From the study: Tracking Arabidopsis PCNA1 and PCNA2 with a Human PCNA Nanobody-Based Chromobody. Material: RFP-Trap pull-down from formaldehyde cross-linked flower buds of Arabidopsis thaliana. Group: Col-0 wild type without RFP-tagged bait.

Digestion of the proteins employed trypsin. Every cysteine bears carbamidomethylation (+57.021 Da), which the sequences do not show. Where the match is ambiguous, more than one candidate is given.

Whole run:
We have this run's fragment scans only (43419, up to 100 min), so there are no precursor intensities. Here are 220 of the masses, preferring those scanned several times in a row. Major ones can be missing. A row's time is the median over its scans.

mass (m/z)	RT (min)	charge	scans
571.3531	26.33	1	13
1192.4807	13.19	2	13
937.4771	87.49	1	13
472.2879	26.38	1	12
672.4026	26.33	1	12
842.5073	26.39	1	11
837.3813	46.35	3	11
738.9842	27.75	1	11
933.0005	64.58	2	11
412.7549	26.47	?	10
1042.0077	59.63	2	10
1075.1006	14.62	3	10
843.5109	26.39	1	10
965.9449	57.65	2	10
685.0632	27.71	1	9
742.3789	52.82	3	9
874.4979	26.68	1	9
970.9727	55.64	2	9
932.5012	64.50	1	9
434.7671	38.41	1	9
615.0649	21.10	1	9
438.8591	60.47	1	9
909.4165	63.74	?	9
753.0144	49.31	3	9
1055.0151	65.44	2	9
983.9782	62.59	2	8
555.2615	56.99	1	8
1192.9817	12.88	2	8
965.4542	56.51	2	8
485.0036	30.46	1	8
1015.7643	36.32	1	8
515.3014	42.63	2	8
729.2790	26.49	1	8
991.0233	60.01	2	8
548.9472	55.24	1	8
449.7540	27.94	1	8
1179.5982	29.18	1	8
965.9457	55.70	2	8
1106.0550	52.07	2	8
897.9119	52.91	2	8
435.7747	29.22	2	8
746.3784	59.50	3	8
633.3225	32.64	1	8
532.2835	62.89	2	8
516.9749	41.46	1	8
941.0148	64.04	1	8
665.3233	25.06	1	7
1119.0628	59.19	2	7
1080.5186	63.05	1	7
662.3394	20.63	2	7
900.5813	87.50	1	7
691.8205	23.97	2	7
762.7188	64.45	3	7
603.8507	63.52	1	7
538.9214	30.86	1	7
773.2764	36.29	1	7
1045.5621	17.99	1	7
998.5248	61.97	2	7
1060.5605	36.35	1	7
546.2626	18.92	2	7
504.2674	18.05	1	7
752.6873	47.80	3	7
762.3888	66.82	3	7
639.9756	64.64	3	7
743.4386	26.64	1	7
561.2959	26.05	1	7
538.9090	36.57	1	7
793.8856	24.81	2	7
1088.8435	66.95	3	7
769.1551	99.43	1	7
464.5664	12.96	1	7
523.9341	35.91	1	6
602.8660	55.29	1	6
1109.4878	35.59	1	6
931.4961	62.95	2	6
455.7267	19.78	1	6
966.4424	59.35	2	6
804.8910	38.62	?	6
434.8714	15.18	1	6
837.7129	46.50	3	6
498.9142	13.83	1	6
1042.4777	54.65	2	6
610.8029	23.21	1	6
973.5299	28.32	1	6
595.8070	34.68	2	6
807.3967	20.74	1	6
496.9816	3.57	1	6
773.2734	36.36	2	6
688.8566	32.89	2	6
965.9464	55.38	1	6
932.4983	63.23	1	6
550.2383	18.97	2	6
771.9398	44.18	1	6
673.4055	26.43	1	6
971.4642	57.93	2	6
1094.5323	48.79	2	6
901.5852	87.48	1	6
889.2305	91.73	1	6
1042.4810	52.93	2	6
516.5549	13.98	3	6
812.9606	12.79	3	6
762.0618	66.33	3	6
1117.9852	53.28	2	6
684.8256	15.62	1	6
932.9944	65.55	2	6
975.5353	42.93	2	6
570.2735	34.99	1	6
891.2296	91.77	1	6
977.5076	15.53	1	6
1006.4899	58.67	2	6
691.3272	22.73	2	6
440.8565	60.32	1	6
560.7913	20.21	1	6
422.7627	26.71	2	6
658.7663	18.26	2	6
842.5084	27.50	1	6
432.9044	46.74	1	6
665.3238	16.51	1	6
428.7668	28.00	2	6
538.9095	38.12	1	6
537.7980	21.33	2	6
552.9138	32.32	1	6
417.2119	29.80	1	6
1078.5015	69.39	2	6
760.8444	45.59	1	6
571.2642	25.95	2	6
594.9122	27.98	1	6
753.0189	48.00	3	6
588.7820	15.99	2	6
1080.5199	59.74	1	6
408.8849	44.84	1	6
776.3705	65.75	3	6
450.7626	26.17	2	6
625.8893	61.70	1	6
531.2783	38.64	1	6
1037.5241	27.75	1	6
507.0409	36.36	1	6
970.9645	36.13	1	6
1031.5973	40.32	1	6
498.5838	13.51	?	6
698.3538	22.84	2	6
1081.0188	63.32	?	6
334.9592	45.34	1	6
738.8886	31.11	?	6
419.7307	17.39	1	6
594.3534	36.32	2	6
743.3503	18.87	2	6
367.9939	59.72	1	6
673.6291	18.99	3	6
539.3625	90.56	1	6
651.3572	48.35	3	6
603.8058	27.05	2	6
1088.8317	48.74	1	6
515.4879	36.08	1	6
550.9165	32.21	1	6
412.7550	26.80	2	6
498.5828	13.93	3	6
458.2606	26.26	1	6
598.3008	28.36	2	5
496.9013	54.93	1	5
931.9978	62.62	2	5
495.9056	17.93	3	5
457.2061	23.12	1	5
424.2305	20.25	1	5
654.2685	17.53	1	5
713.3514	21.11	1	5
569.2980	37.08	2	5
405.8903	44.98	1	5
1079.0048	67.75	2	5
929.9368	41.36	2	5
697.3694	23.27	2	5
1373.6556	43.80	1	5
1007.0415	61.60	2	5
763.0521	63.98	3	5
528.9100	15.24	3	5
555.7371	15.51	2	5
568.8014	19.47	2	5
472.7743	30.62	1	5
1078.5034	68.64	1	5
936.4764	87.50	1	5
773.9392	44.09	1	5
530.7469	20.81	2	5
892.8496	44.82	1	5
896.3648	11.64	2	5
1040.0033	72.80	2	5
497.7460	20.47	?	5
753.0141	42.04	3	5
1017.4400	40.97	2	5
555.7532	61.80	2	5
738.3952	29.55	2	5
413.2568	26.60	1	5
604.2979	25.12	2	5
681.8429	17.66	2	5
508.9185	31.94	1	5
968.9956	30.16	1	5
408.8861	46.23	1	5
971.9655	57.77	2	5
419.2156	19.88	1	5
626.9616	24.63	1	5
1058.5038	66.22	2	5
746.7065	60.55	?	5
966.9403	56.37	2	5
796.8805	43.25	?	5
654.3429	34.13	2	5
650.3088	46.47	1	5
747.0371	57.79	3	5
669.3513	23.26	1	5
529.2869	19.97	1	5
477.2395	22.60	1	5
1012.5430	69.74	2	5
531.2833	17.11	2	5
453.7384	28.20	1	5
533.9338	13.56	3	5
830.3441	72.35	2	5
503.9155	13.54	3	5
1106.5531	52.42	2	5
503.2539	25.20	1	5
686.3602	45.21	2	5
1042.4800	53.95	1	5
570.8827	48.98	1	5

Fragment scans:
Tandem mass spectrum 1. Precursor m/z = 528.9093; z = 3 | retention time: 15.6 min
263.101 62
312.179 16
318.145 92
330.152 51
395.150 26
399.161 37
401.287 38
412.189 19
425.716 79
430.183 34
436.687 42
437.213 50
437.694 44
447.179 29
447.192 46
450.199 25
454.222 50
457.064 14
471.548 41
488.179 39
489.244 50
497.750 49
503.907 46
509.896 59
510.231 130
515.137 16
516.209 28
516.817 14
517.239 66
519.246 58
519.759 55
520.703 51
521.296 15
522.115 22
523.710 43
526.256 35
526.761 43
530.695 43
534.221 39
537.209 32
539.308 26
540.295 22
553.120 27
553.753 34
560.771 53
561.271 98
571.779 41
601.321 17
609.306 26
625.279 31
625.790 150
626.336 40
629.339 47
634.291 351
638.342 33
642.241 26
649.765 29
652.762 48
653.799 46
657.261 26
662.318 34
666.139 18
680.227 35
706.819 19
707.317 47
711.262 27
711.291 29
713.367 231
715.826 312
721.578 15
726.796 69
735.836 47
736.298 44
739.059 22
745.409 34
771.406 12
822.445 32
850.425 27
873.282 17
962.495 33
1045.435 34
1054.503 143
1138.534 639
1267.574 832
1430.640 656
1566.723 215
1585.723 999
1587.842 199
Explained peaks: 312.179 y2, 539.308 y5, 626.336 y6, 713.367 y7, 850.425 y8, 425.716 y8++, 454.222 y9++, 497.750 y10++, 526.256 y11++, 1138.534 y12, 1267.574 y13, 634.291 y13++, 1430.640 y14, 715.826 y14++, 318.145 b3, 447.192 b4, 534.221 b5, 436.687 b9++, 523.710 b11++, 609.306 y6-NH3, 560.771 y12-H2O++, 625.279 y13-H2O++, 625.790 y13-NH3++, 706.819 y14-H2O++, 707.317 y14-NH3++, 516.209 b5-H2O, 526.761 y11++ iso1
Ranked matches:
1. GPYESGSGHSSGLGHR - 0.99
Source protein: Hornerin (HRNR, Q86YZ3, Homo sapiens), a common contaminant

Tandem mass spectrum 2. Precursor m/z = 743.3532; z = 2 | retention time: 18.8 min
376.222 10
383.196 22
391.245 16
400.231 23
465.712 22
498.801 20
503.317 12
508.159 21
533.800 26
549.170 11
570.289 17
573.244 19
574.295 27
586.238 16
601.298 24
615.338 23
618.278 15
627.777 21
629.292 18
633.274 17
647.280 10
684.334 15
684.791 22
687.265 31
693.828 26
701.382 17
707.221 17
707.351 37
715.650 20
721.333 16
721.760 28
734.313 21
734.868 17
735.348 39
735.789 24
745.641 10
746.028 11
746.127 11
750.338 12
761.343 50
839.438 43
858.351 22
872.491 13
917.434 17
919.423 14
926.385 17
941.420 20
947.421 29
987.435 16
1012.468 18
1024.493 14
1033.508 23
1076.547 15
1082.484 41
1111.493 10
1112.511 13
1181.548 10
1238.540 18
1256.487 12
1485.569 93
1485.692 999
Explained peaks: 376.222 y3, 941.420 y7, 1012.468 y8, 761.343 b7, 947.421 b8, 1238.540 b10, 707.351 y5-H2O, 919.423 a8, 1485.692 p
Ranked matches:
1. SRTEAESWYQTK - 0.90
Source protein: Keratin, type II cytoskeletal 5 (KRT5, P13647, Homo sapiens) (or a close relative), a common contaminant

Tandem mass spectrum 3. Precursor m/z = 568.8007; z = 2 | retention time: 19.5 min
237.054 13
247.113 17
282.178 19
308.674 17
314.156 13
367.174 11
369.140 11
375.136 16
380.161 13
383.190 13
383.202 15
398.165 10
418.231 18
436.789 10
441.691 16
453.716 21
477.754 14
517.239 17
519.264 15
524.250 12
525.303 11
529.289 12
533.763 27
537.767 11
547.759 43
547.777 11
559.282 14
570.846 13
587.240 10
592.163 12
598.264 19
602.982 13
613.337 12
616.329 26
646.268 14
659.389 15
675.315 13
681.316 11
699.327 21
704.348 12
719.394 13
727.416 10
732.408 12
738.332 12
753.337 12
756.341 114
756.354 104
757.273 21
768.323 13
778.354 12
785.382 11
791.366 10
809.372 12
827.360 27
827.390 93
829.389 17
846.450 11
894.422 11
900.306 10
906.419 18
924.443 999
Explained peaks: 699.327 y7, 756.354 y8, 827.390 y9, 924.443 y10, 519.264 y11++, 525.303 b6, 681.316 y7-H2O, 809.372 y9-H2O, 453.716 y10-H2O++
Ranked matches:
1. VIPAGSSSSFGK - 0.99
Source protein: Small ribosomal subunit protein uS17z (RPS11A, P16181)

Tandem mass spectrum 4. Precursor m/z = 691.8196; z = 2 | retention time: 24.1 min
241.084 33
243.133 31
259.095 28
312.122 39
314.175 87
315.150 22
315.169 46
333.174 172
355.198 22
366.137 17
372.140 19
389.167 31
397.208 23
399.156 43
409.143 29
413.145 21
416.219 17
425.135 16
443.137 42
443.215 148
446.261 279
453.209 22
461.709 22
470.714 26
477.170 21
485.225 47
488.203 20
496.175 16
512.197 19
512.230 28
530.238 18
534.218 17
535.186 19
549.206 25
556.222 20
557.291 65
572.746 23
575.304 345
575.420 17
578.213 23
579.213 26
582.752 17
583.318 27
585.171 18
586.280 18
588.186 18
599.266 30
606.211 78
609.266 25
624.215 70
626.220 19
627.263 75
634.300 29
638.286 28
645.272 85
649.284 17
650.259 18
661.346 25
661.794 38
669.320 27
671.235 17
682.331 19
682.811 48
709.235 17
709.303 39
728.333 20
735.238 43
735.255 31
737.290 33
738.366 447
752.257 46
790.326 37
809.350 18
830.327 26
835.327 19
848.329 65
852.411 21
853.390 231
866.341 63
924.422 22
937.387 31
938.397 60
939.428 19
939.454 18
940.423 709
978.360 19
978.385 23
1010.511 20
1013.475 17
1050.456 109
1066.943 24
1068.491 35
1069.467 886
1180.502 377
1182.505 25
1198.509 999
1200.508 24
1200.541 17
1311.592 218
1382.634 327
Explained peaks: 333.174 y3, 446.261 y4, 575.304 y5, 738.366 y6, 853.390 y7, 940.423 y8, 470.714 y8++, 1069.467 y9, 1198.509 y10, 1311.592 y11, 314.175 b3, 443.215 b4, 530.238 b5, 645.272 b6, 937.387 b8, 1050.456 b9, 315.169 y3-H2O, 557.291 y5-H2O, 461.709 y8-H2O++, 1180.502 y10-H2O, 512.230 b5-H2O, 627.263 b6-H2O, 790.326 b7-H2O, 682.811 p-H2O++, 1382.634 p, 243.133 int(LE)
Ranked matches:
1. ALEESN(deam)YELEGK - 0.99
Source protein: Keratin, type I cytoskeletal 10 (KRT10, P13645, Homo sapiens) (or a close relative), a common contaminant

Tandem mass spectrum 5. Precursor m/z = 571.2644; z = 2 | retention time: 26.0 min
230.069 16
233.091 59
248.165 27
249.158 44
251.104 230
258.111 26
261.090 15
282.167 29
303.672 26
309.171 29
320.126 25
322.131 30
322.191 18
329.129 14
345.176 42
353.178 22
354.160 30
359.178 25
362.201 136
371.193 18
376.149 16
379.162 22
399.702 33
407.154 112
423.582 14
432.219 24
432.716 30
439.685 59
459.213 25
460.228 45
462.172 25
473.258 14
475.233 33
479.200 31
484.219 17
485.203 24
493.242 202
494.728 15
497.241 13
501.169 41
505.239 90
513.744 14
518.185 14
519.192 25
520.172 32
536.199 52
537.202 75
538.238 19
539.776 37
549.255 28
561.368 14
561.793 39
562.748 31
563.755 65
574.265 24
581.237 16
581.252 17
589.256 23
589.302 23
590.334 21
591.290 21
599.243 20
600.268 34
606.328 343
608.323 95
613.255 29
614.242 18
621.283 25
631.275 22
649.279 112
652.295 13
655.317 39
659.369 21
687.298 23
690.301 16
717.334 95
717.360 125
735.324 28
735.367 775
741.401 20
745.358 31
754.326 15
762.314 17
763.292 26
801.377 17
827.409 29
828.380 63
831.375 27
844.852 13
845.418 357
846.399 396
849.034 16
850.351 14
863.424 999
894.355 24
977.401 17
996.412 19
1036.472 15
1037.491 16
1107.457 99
Explained peaks: 248.165 y2, 362.201 y3, 493.242 y4, 606.328 y5, 303.672 y5++, 735.367 y6, 863.424 y7, 432.219 y7++, 513.744 y8++, 407.154 b3, 536.199 b4, 649.279 b5, 894.355 b7, 345.176 y3-NH3, 475.233 y4-H2O, 589.302 y5-NH3, 717.360 y6-H2O, 359.178 y6-H2O++, 845.418 y7-H2O, 846.399 y7-NH3, 505.239 y8-NH3++, 261.090 b2-H2O, 518.185 b4-H2O, 631.275 b5-H2O, 762.314 b6-H2O, 763.292 b6-NH3, 977.401 b8-H2O, 251.104 a2, 379.162 a3, 621.283 a5, 562.748 p-NH3++, 353.178 int(QEL-H2O), 371.193 int(QEL)
Ranked matches:
1. DYQELMNTK - 0.99
Source protein: Keratin, type II cytoskeletal 1 (KRT1, P04264, Homo sapiens) (or a close relative), a common contaminant

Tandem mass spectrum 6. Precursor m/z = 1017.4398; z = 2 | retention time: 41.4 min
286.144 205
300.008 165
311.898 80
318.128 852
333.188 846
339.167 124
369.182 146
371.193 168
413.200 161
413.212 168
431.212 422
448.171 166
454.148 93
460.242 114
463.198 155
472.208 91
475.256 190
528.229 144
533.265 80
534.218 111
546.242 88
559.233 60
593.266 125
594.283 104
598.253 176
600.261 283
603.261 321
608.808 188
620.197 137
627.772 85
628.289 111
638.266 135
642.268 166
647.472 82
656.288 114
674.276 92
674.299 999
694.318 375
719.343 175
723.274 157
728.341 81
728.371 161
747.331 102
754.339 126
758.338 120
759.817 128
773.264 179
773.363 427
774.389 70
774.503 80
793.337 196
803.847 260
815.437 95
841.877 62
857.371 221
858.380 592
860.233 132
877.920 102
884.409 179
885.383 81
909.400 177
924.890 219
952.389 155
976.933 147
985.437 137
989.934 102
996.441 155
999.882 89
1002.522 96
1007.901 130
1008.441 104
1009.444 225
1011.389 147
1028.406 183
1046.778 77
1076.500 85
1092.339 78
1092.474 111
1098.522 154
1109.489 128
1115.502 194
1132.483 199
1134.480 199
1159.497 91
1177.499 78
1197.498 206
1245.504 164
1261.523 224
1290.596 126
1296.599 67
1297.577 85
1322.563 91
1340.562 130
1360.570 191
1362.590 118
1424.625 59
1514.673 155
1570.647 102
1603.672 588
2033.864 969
Explained peaks: 333.188 y3, 593.266 y5, 694.318 y6, 857.371 y7, 1132.483 y9, 1261.523 y10, 1360.570 y11, 1603.672 y14, 909.400 y16++, 318.128 b3, 431.212 b4, 546.242 b5, 603.261 b6, 674.299 b7, 773.363 b8, 1177.499 b11, 1340.562 b12, 1570.647 b14, 793.337 y14-H2O++, 413.200 b4-H2O, 528.229 b5-H2O, 656.288 b7-H2O, 884.409 b9-H2O, 885.383 b9-NH3, 1159.497 b11-H2O, 1322.563 b12-H2O, 985.437 p-CH4SO++, 1008.441 p-H2O++, 2033.864 p
Ranked matches:
1. DTTLN(deam)GAVEQM(ox)YTEMASR - 0.95
Source protein: Large ribosomal subunit protein eL20y (RPL18AB, P51418) (or a close relative)

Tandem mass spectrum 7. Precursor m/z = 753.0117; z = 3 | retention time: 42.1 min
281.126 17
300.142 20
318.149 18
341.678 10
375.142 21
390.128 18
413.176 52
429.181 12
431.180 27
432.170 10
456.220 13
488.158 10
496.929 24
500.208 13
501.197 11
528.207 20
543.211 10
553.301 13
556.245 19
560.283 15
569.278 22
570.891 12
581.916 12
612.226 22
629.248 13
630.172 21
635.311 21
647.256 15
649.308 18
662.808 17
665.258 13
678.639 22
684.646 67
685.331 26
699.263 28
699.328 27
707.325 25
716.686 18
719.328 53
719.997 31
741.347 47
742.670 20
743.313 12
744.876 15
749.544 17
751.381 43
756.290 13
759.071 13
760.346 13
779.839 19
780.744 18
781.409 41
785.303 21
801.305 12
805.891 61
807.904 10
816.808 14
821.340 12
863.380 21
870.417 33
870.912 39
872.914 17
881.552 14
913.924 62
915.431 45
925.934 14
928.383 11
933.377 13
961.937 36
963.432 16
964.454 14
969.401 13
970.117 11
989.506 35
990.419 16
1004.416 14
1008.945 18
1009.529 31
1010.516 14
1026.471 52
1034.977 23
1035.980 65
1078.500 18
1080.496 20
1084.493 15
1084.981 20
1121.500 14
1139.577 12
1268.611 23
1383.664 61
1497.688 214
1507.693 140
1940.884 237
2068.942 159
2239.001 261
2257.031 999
Explained peaks: 553.301 y4, 341.678 y5++, 781.409 y6, 1009.529 y8, 1268.611 y10, 1383.664 y11, 1497.688 y12, 805.891 y13++, 870.417 y14++, 913.924 y15++, 1940.884 y16, 2068.942 y17, 1034.977 y17++, 1078.500 y18++, 719.328 y18+++, 431.180 b4, 647.256 b6, 760.346 b7, 560.283 y9-H2O++, 961.937 y16-H2O++, 1026.471 y17-NH3++, 413.176 b4-H2O, 500.208 b5-H2O, 501.197 b5-NH3, 629.248 b6-H2O, 743.313 b7-NH3, 2257.031 p, 870.912 y14++ iso1
Ranked matches:
1. TSQNSELNN(deam)MQDLVEDYKK - 0.70
2. TSQNSELNNMQ(deam)DLVEDYKK - 0.15
3. TSQNSELN(deam)NMQDLVEDYKK - 0.10
Localization is not certain.
Source protein: Keratin, type II cytoskeletal 2 epidermal (KRT2, P35908, Homo sapiens) (or a close relative), a common contaminant

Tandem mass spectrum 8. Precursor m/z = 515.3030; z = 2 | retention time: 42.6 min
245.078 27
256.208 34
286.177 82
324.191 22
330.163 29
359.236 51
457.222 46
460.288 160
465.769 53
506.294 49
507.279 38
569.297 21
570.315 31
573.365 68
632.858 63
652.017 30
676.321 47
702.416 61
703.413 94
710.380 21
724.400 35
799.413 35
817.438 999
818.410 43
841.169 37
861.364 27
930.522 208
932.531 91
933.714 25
Explained peaks: 359.236 y3, 460.288 y4, 573.365 y5, 702.416 y6, 817.438 y7, 930.522 y8, 465.769 y8++, 457.222 b4, 570.315 b5, 506.294 p-H2O++, 245.078 int(DE), 286.177 int(TLA)
Ranked matches:
1. VLDELTLAR - 0.99
Source protein: Keratin, type I cytoskeletal 14 (KRT14, P02533, Homo sapiens) (or a close relative), a common contaminant

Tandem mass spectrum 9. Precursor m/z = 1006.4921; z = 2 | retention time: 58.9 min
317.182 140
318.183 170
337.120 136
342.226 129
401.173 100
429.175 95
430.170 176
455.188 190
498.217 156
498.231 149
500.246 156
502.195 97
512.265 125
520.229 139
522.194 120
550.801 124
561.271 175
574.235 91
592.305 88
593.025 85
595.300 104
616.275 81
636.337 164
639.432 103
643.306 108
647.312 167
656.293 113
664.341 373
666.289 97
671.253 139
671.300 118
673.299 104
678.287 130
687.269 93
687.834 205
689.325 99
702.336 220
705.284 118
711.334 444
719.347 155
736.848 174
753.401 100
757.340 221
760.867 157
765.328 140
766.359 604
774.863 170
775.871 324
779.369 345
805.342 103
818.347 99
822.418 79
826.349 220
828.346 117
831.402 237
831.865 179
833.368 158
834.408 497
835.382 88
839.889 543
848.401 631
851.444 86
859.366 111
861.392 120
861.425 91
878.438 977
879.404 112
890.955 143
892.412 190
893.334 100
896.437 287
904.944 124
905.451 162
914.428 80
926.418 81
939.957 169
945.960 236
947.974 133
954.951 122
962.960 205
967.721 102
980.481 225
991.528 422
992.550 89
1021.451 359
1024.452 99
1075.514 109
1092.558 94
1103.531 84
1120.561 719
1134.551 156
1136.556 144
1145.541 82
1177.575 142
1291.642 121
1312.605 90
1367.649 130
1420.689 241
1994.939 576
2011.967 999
Explained peaks: 317.182 y3, 592.305 y5, 835.382 y7, 892.412 y8, 1021.451 y9, 1134.551 y10, 664.341 b6, 779.369 b7, 878.438 b8, 991.528 b9, 1120.561 b10, 1177.575 b11, 1291.642 b12, 1420.689 b13, 774.863 b14++, 848.401 b15++, 904.944 b16++, 647.312 b6-NH3, 861.425 b8-NH3, 1103.531 b10-NH3, 702.336 b13-NH3++, 766.359 b14-NH3++, 839.889 b15-NH3++, 896.437 b16-NH3++, 2011.967 p, 429.175 int(GNEQ), 905.451 b16++ iso1
Ranked matches:
1. LGEHNIDVLEGNEQFINA - 0.99
Source protein: Trypsin (P00761, Sus scrofa), a common contaminant

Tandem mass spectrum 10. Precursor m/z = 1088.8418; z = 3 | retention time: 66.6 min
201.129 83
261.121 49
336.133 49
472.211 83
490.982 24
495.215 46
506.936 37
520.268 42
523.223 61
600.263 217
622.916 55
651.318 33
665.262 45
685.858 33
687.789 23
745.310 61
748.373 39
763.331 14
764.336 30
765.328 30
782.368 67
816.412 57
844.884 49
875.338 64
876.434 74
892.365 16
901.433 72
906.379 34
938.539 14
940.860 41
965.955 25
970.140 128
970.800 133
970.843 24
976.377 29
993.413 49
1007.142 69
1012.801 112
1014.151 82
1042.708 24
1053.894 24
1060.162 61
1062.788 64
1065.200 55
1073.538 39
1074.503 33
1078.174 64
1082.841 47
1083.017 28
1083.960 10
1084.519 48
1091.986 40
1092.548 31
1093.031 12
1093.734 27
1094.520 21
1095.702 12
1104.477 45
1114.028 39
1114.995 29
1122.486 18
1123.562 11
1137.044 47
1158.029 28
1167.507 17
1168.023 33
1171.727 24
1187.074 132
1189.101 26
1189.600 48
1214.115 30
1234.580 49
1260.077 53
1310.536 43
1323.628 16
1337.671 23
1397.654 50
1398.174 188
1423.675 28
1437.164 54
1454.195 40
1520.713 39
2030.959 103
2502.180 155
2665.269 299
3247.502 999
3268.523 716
Explained peaks: 520.268 y5, 748.373 y7, 876.434 y8, 844.884 y16++, 901.433 y17++, 2030.959 y19, 1187.074 y22++, 2502.180 y23, 2665.269 y24, 1454.195 y26++, 1012.801 y27+++, 472.211 b4, 600.263 b5, 763.331 b6, 892.365 b7, 993.413 b8, 1234.580 b10, 1437.164 b25++, 745.310 b6-H2O, 875.338 b7-NH3, 976.377 b8-NH3, 1114.028 b19-H2O++, 1158.029 b20-NH3++, 1082.841 p-H2O+++, 495.215 int(EHEV)
Ranked matches:
1. DIENQYETQITQIEHEVSSSGQEVQSSAK - 0.90
Source protein: Keratin, type I cytoskeletal 9 (KRT9, P35527, Homo sapiens) (or a close relative), a common contaminant

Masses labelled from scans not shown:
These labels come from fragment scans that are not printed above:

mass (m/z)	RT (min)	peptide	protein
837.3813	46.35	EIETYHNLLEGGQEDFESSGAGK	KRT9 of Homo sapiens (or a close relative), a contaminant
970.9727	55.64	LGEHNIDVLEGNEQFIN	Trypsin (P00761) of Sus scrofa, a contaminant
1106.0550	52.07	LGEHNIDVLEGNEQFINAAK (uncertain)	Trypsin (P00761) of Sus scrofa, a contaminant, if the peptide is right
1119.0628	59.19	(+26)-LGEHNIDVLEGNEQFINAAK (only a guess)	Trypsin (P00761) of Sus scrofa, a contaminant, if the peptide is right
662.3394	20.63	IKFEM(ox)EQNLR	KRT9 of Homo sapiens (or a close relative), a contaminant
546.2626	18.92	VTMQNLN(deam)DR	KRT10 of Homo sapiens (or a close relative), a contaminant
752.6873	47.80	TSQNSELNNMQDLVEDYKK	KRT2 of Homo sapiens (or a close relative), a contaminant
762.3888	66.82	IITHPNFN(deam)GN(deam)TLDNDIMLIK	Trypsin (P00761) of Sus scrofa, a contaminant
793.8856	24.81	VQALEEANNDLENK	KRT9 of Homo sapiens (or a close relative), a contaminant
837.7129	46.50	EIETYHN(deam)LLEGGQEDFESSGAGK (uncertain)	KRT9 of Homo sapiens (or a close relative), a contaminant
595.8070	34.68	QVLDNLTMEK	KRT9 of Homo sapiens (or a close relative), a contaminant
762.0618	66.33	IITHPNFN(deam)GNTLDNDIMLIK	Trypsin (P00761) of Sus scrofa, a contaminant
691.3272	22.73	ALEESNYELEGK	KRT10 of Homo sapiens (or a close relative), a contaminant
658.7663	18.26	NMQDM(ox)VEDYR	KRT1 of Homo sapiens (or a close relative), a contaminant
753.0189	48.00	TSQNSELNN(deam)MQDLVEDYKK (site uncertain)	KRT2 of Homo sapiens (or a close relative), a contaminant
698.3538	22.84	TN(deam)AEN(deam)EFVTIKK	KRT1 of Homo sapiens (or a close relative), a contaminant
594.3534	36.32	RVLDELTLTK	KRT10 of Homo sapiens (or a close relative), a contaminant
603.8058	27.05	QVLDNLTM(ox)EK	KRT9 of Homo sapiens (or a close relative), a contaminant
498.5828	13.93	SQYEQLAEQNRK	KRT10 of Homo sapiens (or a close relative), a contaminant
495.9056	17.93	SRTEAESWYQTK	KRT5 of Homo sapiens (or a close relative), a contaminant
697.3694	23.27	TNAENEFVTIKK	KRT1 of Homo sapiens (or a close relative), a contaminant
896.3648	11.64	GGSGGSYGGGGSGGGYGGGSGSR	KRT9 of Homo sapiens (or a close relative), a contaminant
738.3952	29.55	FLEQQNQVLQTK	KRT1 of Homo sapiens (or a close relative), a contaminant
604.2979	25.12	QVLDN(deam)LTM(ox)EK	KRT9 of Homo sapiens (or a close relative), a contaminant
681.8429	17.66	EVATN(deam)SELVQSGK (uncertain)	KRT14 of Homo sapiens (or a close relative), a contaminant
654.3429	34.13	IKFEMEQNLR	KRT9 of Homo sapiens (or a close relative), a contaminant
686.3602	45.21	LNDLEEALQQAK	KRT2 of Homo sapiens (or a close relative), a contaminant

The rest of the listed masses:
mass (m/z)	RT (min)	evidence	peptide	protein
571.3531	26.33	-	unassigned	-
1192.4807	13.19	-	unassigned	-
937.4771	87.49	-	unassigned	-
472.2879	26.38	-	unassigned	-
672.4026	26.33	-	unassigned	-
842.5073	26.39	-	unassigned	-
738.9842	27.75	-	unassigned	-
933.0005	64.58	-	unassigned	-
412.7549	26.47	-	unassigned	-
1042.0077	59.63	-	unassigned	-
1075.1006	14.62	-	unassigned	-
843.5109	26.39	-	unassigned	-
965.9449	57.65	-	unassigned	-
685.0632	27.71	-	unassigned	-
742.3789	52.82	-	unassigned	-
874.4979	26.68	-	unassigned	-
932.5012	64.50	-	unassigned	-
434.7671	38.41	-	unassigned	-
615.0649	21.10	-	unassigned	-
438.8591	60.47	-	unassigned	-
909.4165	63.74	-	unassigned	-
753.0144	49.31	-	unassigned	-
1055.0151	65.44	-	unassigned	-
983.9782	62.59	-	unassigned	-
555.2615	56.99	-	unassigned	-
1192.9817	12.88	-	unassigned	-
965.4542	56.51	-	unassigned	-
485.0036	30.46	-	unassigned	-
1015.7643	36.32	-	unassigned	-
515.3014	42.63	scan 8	VLDELTLAR	KRT14 of Homo sapiens (or a close relative), a contaminant
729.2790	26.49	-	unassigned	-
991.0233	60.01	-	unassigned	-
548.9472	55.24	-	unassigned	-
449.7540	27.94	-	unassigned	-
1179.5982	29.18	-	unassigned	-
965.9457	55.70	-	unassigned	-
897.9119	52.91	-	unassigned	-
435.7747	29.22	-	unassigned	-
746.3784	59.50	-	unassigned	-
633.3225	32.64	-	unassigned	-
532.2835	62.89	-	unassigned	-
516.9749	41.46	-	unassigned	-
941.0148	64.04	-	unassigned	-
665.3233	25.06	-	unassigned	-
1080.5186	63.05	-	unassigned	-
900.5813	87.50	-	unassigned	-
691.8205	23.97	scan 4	ALEESN(deam)YELEGK	KRT10 of Homo sapiens (or a close relative), a contaminant
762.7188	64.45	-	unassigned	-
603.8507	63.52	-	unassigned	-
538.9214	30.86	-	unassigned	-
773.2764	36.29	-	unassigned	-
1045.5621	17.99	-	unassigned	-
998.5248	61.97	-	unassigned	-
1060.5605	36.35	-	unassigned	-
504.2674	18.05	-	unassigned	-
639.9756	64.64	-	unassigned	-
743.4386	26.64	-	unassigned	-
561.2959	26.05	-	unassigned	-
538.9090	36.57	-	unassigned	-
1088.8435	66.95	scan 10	DIENQYETQITQIEHEVSSSGQEVQSSAK	KRT9 of Homo sapiens (or a close relative), a contaminant
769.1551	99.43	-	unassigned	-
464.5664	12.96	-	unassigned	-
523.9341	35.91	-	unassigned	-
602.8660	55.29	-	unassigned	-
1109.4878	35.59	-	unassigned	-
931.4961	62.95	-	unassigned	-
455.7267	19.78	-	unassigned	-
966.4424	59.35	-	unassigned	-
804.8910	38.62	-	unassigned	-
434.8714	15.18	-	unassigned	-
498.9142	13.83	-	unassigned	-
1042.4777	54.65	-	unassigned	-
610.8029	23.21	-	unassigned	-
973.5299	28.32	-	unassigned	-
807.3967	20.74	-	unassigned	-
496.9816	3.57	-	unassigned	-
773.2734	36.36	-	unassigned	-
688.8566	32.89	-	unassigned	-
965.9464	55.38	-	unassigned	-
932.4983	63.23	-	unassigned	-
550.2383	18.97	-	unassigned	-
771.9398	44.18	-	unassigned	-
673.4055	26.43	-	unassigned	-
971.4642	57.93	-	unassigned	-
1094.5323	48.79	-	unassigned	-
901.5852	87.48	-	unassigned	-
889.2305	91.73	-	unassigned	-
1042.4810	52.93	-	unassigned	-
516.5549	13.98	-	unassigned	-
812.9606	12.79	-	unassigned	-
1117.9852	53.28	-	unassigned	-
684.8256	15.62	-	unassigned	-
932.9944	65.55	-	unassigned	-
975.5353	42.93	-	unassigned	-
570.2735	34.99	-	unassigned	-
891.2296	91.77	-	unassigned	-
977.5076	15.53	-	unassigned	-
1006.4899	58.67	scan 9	LGEHNIDVLEGNEQFINA	Trypsin (P00761) of Sus scrofa, a contaminant
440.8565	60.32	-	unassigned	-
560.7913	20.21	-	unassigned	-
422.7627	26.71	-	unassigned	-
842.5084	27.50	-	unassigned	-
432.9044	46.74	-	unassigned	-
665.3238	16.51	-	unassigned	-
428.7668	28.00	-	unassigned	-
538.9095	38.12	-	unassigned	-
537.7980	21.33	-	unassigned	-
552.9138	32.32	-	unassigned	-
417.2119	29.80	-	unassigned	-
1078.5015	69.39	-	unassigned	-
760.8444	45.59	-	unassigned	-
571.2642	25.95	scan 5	DYQELMNTK	KRT1 of Homo sapiens (or a close relative), a contaminant
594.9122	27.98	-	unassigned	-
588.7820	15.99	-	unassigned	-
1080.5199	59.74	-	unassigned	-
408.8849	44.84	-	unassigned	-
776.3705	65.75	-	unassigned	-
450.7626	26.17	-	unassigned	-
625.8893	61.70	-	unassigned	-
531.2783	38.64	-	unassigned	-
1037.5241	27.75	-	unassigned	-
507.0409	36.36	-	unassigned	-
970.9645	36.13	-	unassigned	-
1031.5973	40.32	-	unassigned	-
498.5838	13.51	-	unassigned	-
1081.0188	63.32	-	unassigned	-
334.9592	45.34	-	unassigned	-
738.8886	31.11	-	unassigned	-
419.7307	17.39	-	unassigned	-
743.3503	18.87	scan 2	SRTEAESWYQTK	KRT5 of Homo sapiens (or a close relative), a contaminant
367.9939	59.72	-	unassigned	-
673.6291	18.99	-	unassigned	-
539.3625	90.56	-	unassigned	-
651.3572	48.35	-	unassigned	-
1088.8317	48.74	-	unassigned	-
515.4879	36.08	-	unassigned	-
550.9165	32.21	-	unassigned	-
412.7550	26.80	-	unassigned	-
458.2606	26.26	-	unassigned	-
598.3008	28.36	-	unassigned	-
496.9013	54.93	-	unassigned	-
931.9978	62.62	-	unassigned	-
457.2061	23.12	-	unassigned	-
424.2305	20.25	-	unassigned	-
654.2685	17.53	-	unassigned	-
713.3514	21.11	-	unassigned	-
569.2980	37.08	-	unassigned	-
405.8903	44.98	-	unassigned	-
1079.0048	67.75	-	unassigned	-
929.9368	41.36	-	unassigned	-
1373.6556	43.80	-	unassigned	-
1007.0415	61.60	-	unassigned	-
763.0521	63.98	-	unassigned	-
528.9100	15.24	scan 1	GPYESGSGHSSGLGHR	HRNR of Homo sapiens, a contaminant
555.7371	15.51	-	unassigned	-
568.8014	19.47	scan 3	VIPAGSSSSFGK	RPS11A
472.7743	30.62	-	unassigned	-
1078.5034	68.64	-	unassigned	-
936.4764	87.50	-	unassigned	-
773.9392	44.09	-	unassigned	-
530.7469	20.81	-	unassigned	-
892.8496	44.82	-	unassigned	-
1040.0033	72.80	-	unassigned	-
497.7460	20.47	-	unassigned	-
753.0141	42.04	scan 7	TSQNSELNN(deam)MQDLVEDYKK (site uncertain)	KRT2 of Homo sapiens (or a close relative), a contaminant
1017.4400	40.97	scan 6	DTTLN(deam)GAVEQM(ox)YTEMASR	RPL18AB (or a close relative)
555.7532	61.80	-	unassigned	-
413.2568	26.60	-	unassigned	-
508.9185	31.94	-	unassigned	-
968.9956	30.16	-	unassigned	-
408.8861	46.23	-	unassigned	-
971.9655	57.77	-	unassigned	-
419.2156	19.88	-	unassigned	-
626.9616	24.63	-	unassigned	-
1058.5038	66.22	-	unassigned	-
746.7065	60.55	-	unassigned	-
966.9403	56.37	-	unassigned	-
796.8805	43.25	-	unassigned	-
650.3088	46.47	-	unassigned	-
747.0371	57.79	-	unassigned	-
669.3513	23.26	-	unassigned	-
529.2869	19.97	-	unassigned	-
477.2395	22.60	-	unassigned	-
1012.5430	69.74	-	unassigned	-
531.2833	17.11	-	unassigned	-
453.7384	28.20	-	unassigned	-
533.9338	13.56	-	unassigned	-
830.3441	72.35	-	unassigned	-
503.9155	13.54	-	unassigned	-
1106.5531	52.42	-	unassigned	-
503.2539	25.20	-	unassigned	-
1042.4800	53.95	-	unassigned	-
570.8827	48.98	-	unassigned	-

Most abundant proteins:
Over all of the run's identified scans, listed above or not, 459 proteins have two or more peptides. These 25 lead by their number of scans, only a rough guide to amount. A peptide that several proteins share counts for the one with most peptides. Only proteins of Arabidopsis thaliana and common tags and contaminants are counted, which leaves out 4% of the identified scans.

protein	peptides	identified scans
Keratin, type II cytoskeletal 1 (KRT1, P04264, Homo sapiens), a common contaminant	113	726
Keratin, type I cytoskeletal 10 (KRT10, P13645, Homo sapiens), a common contaminant	80	489
Keratin, type II cytoskeletal 2 epidermal (KRT2, P35908, Homo sapiens), a common contaminant	68	353
Keratin, type I cytoskeletal 9 (KRT9, P35527, Homo sapiens), a common contaminant	97	308
Trypsin (P00761, Sus scrofa), a common contaminant	19	197
Keratin, type I cytoskeletal 14 (KRT14, P02533, Homo sapiens), a common contaminant	36	111
Keratin, type II cytoskeletal 5 (KRT5, P13647, Homo sapiens), a common contaminant	28	82
Keratin, type II cytoskeletal 6B (KRT6B, P04259, Homo sapiens), a common contaminant	22	68
Keratin, type I cytoskeletal 16 (KRT16, P08779, Homo sapiens), a common contaminant	17	34
Large ribosomal subunit protein uL4y (RPL4D, P49691)	12	27
Desmoglein-1 (DSG1, Q02413, Homo sapiens), a common contaminant	14	26
Ribulose bisphosphate carboxylase large chain (rbcL, O03042)	10	25
Large ribosomal subunit protein eL20y (RPL18AB, P51418)	7	24
Hornerin (HRNR, Q86YZ3, Homo sapiens), a common contaminant	4	24
Elongation factor 2 (LOS1, Q9ASR1)	16	23
Keratin, type I cytoskeletal 17 (KRT17, Q04695, Homo sapiens), a common contaminant	11	21
Small ribosomal subunit protein eS4z (RPS4A, Q93VH9) (or a close relative)	13	20
Large ribosomal subunit protein uL3z (ARP1, P17094)	13	20
DEAD-box ATP-dependent RNA helicase 3, chloroplastic (RH3, Q8L7S8)	12	17
Beta-galactosidase (lacZ, P00722, Escherichia coli)	12	17
Small ribosomal subunit protein eS1z (RPS3AA, Q9CAV0)	7	17
Chlorophyll a-b binding protein 2, chloroplastic (LHCB1.1, P0CJ48) (or a close relative)	6	17
Heat shock 70 kDa protein 1 (HSP70-1, P22953)	12	16
ATP-citrate synthase beta chain protein 1 (ACLB-1, Q9C522)	11	16
Polyprotein of EF-Ts, chloroplastic (PETs, Q9SZD6)	11	16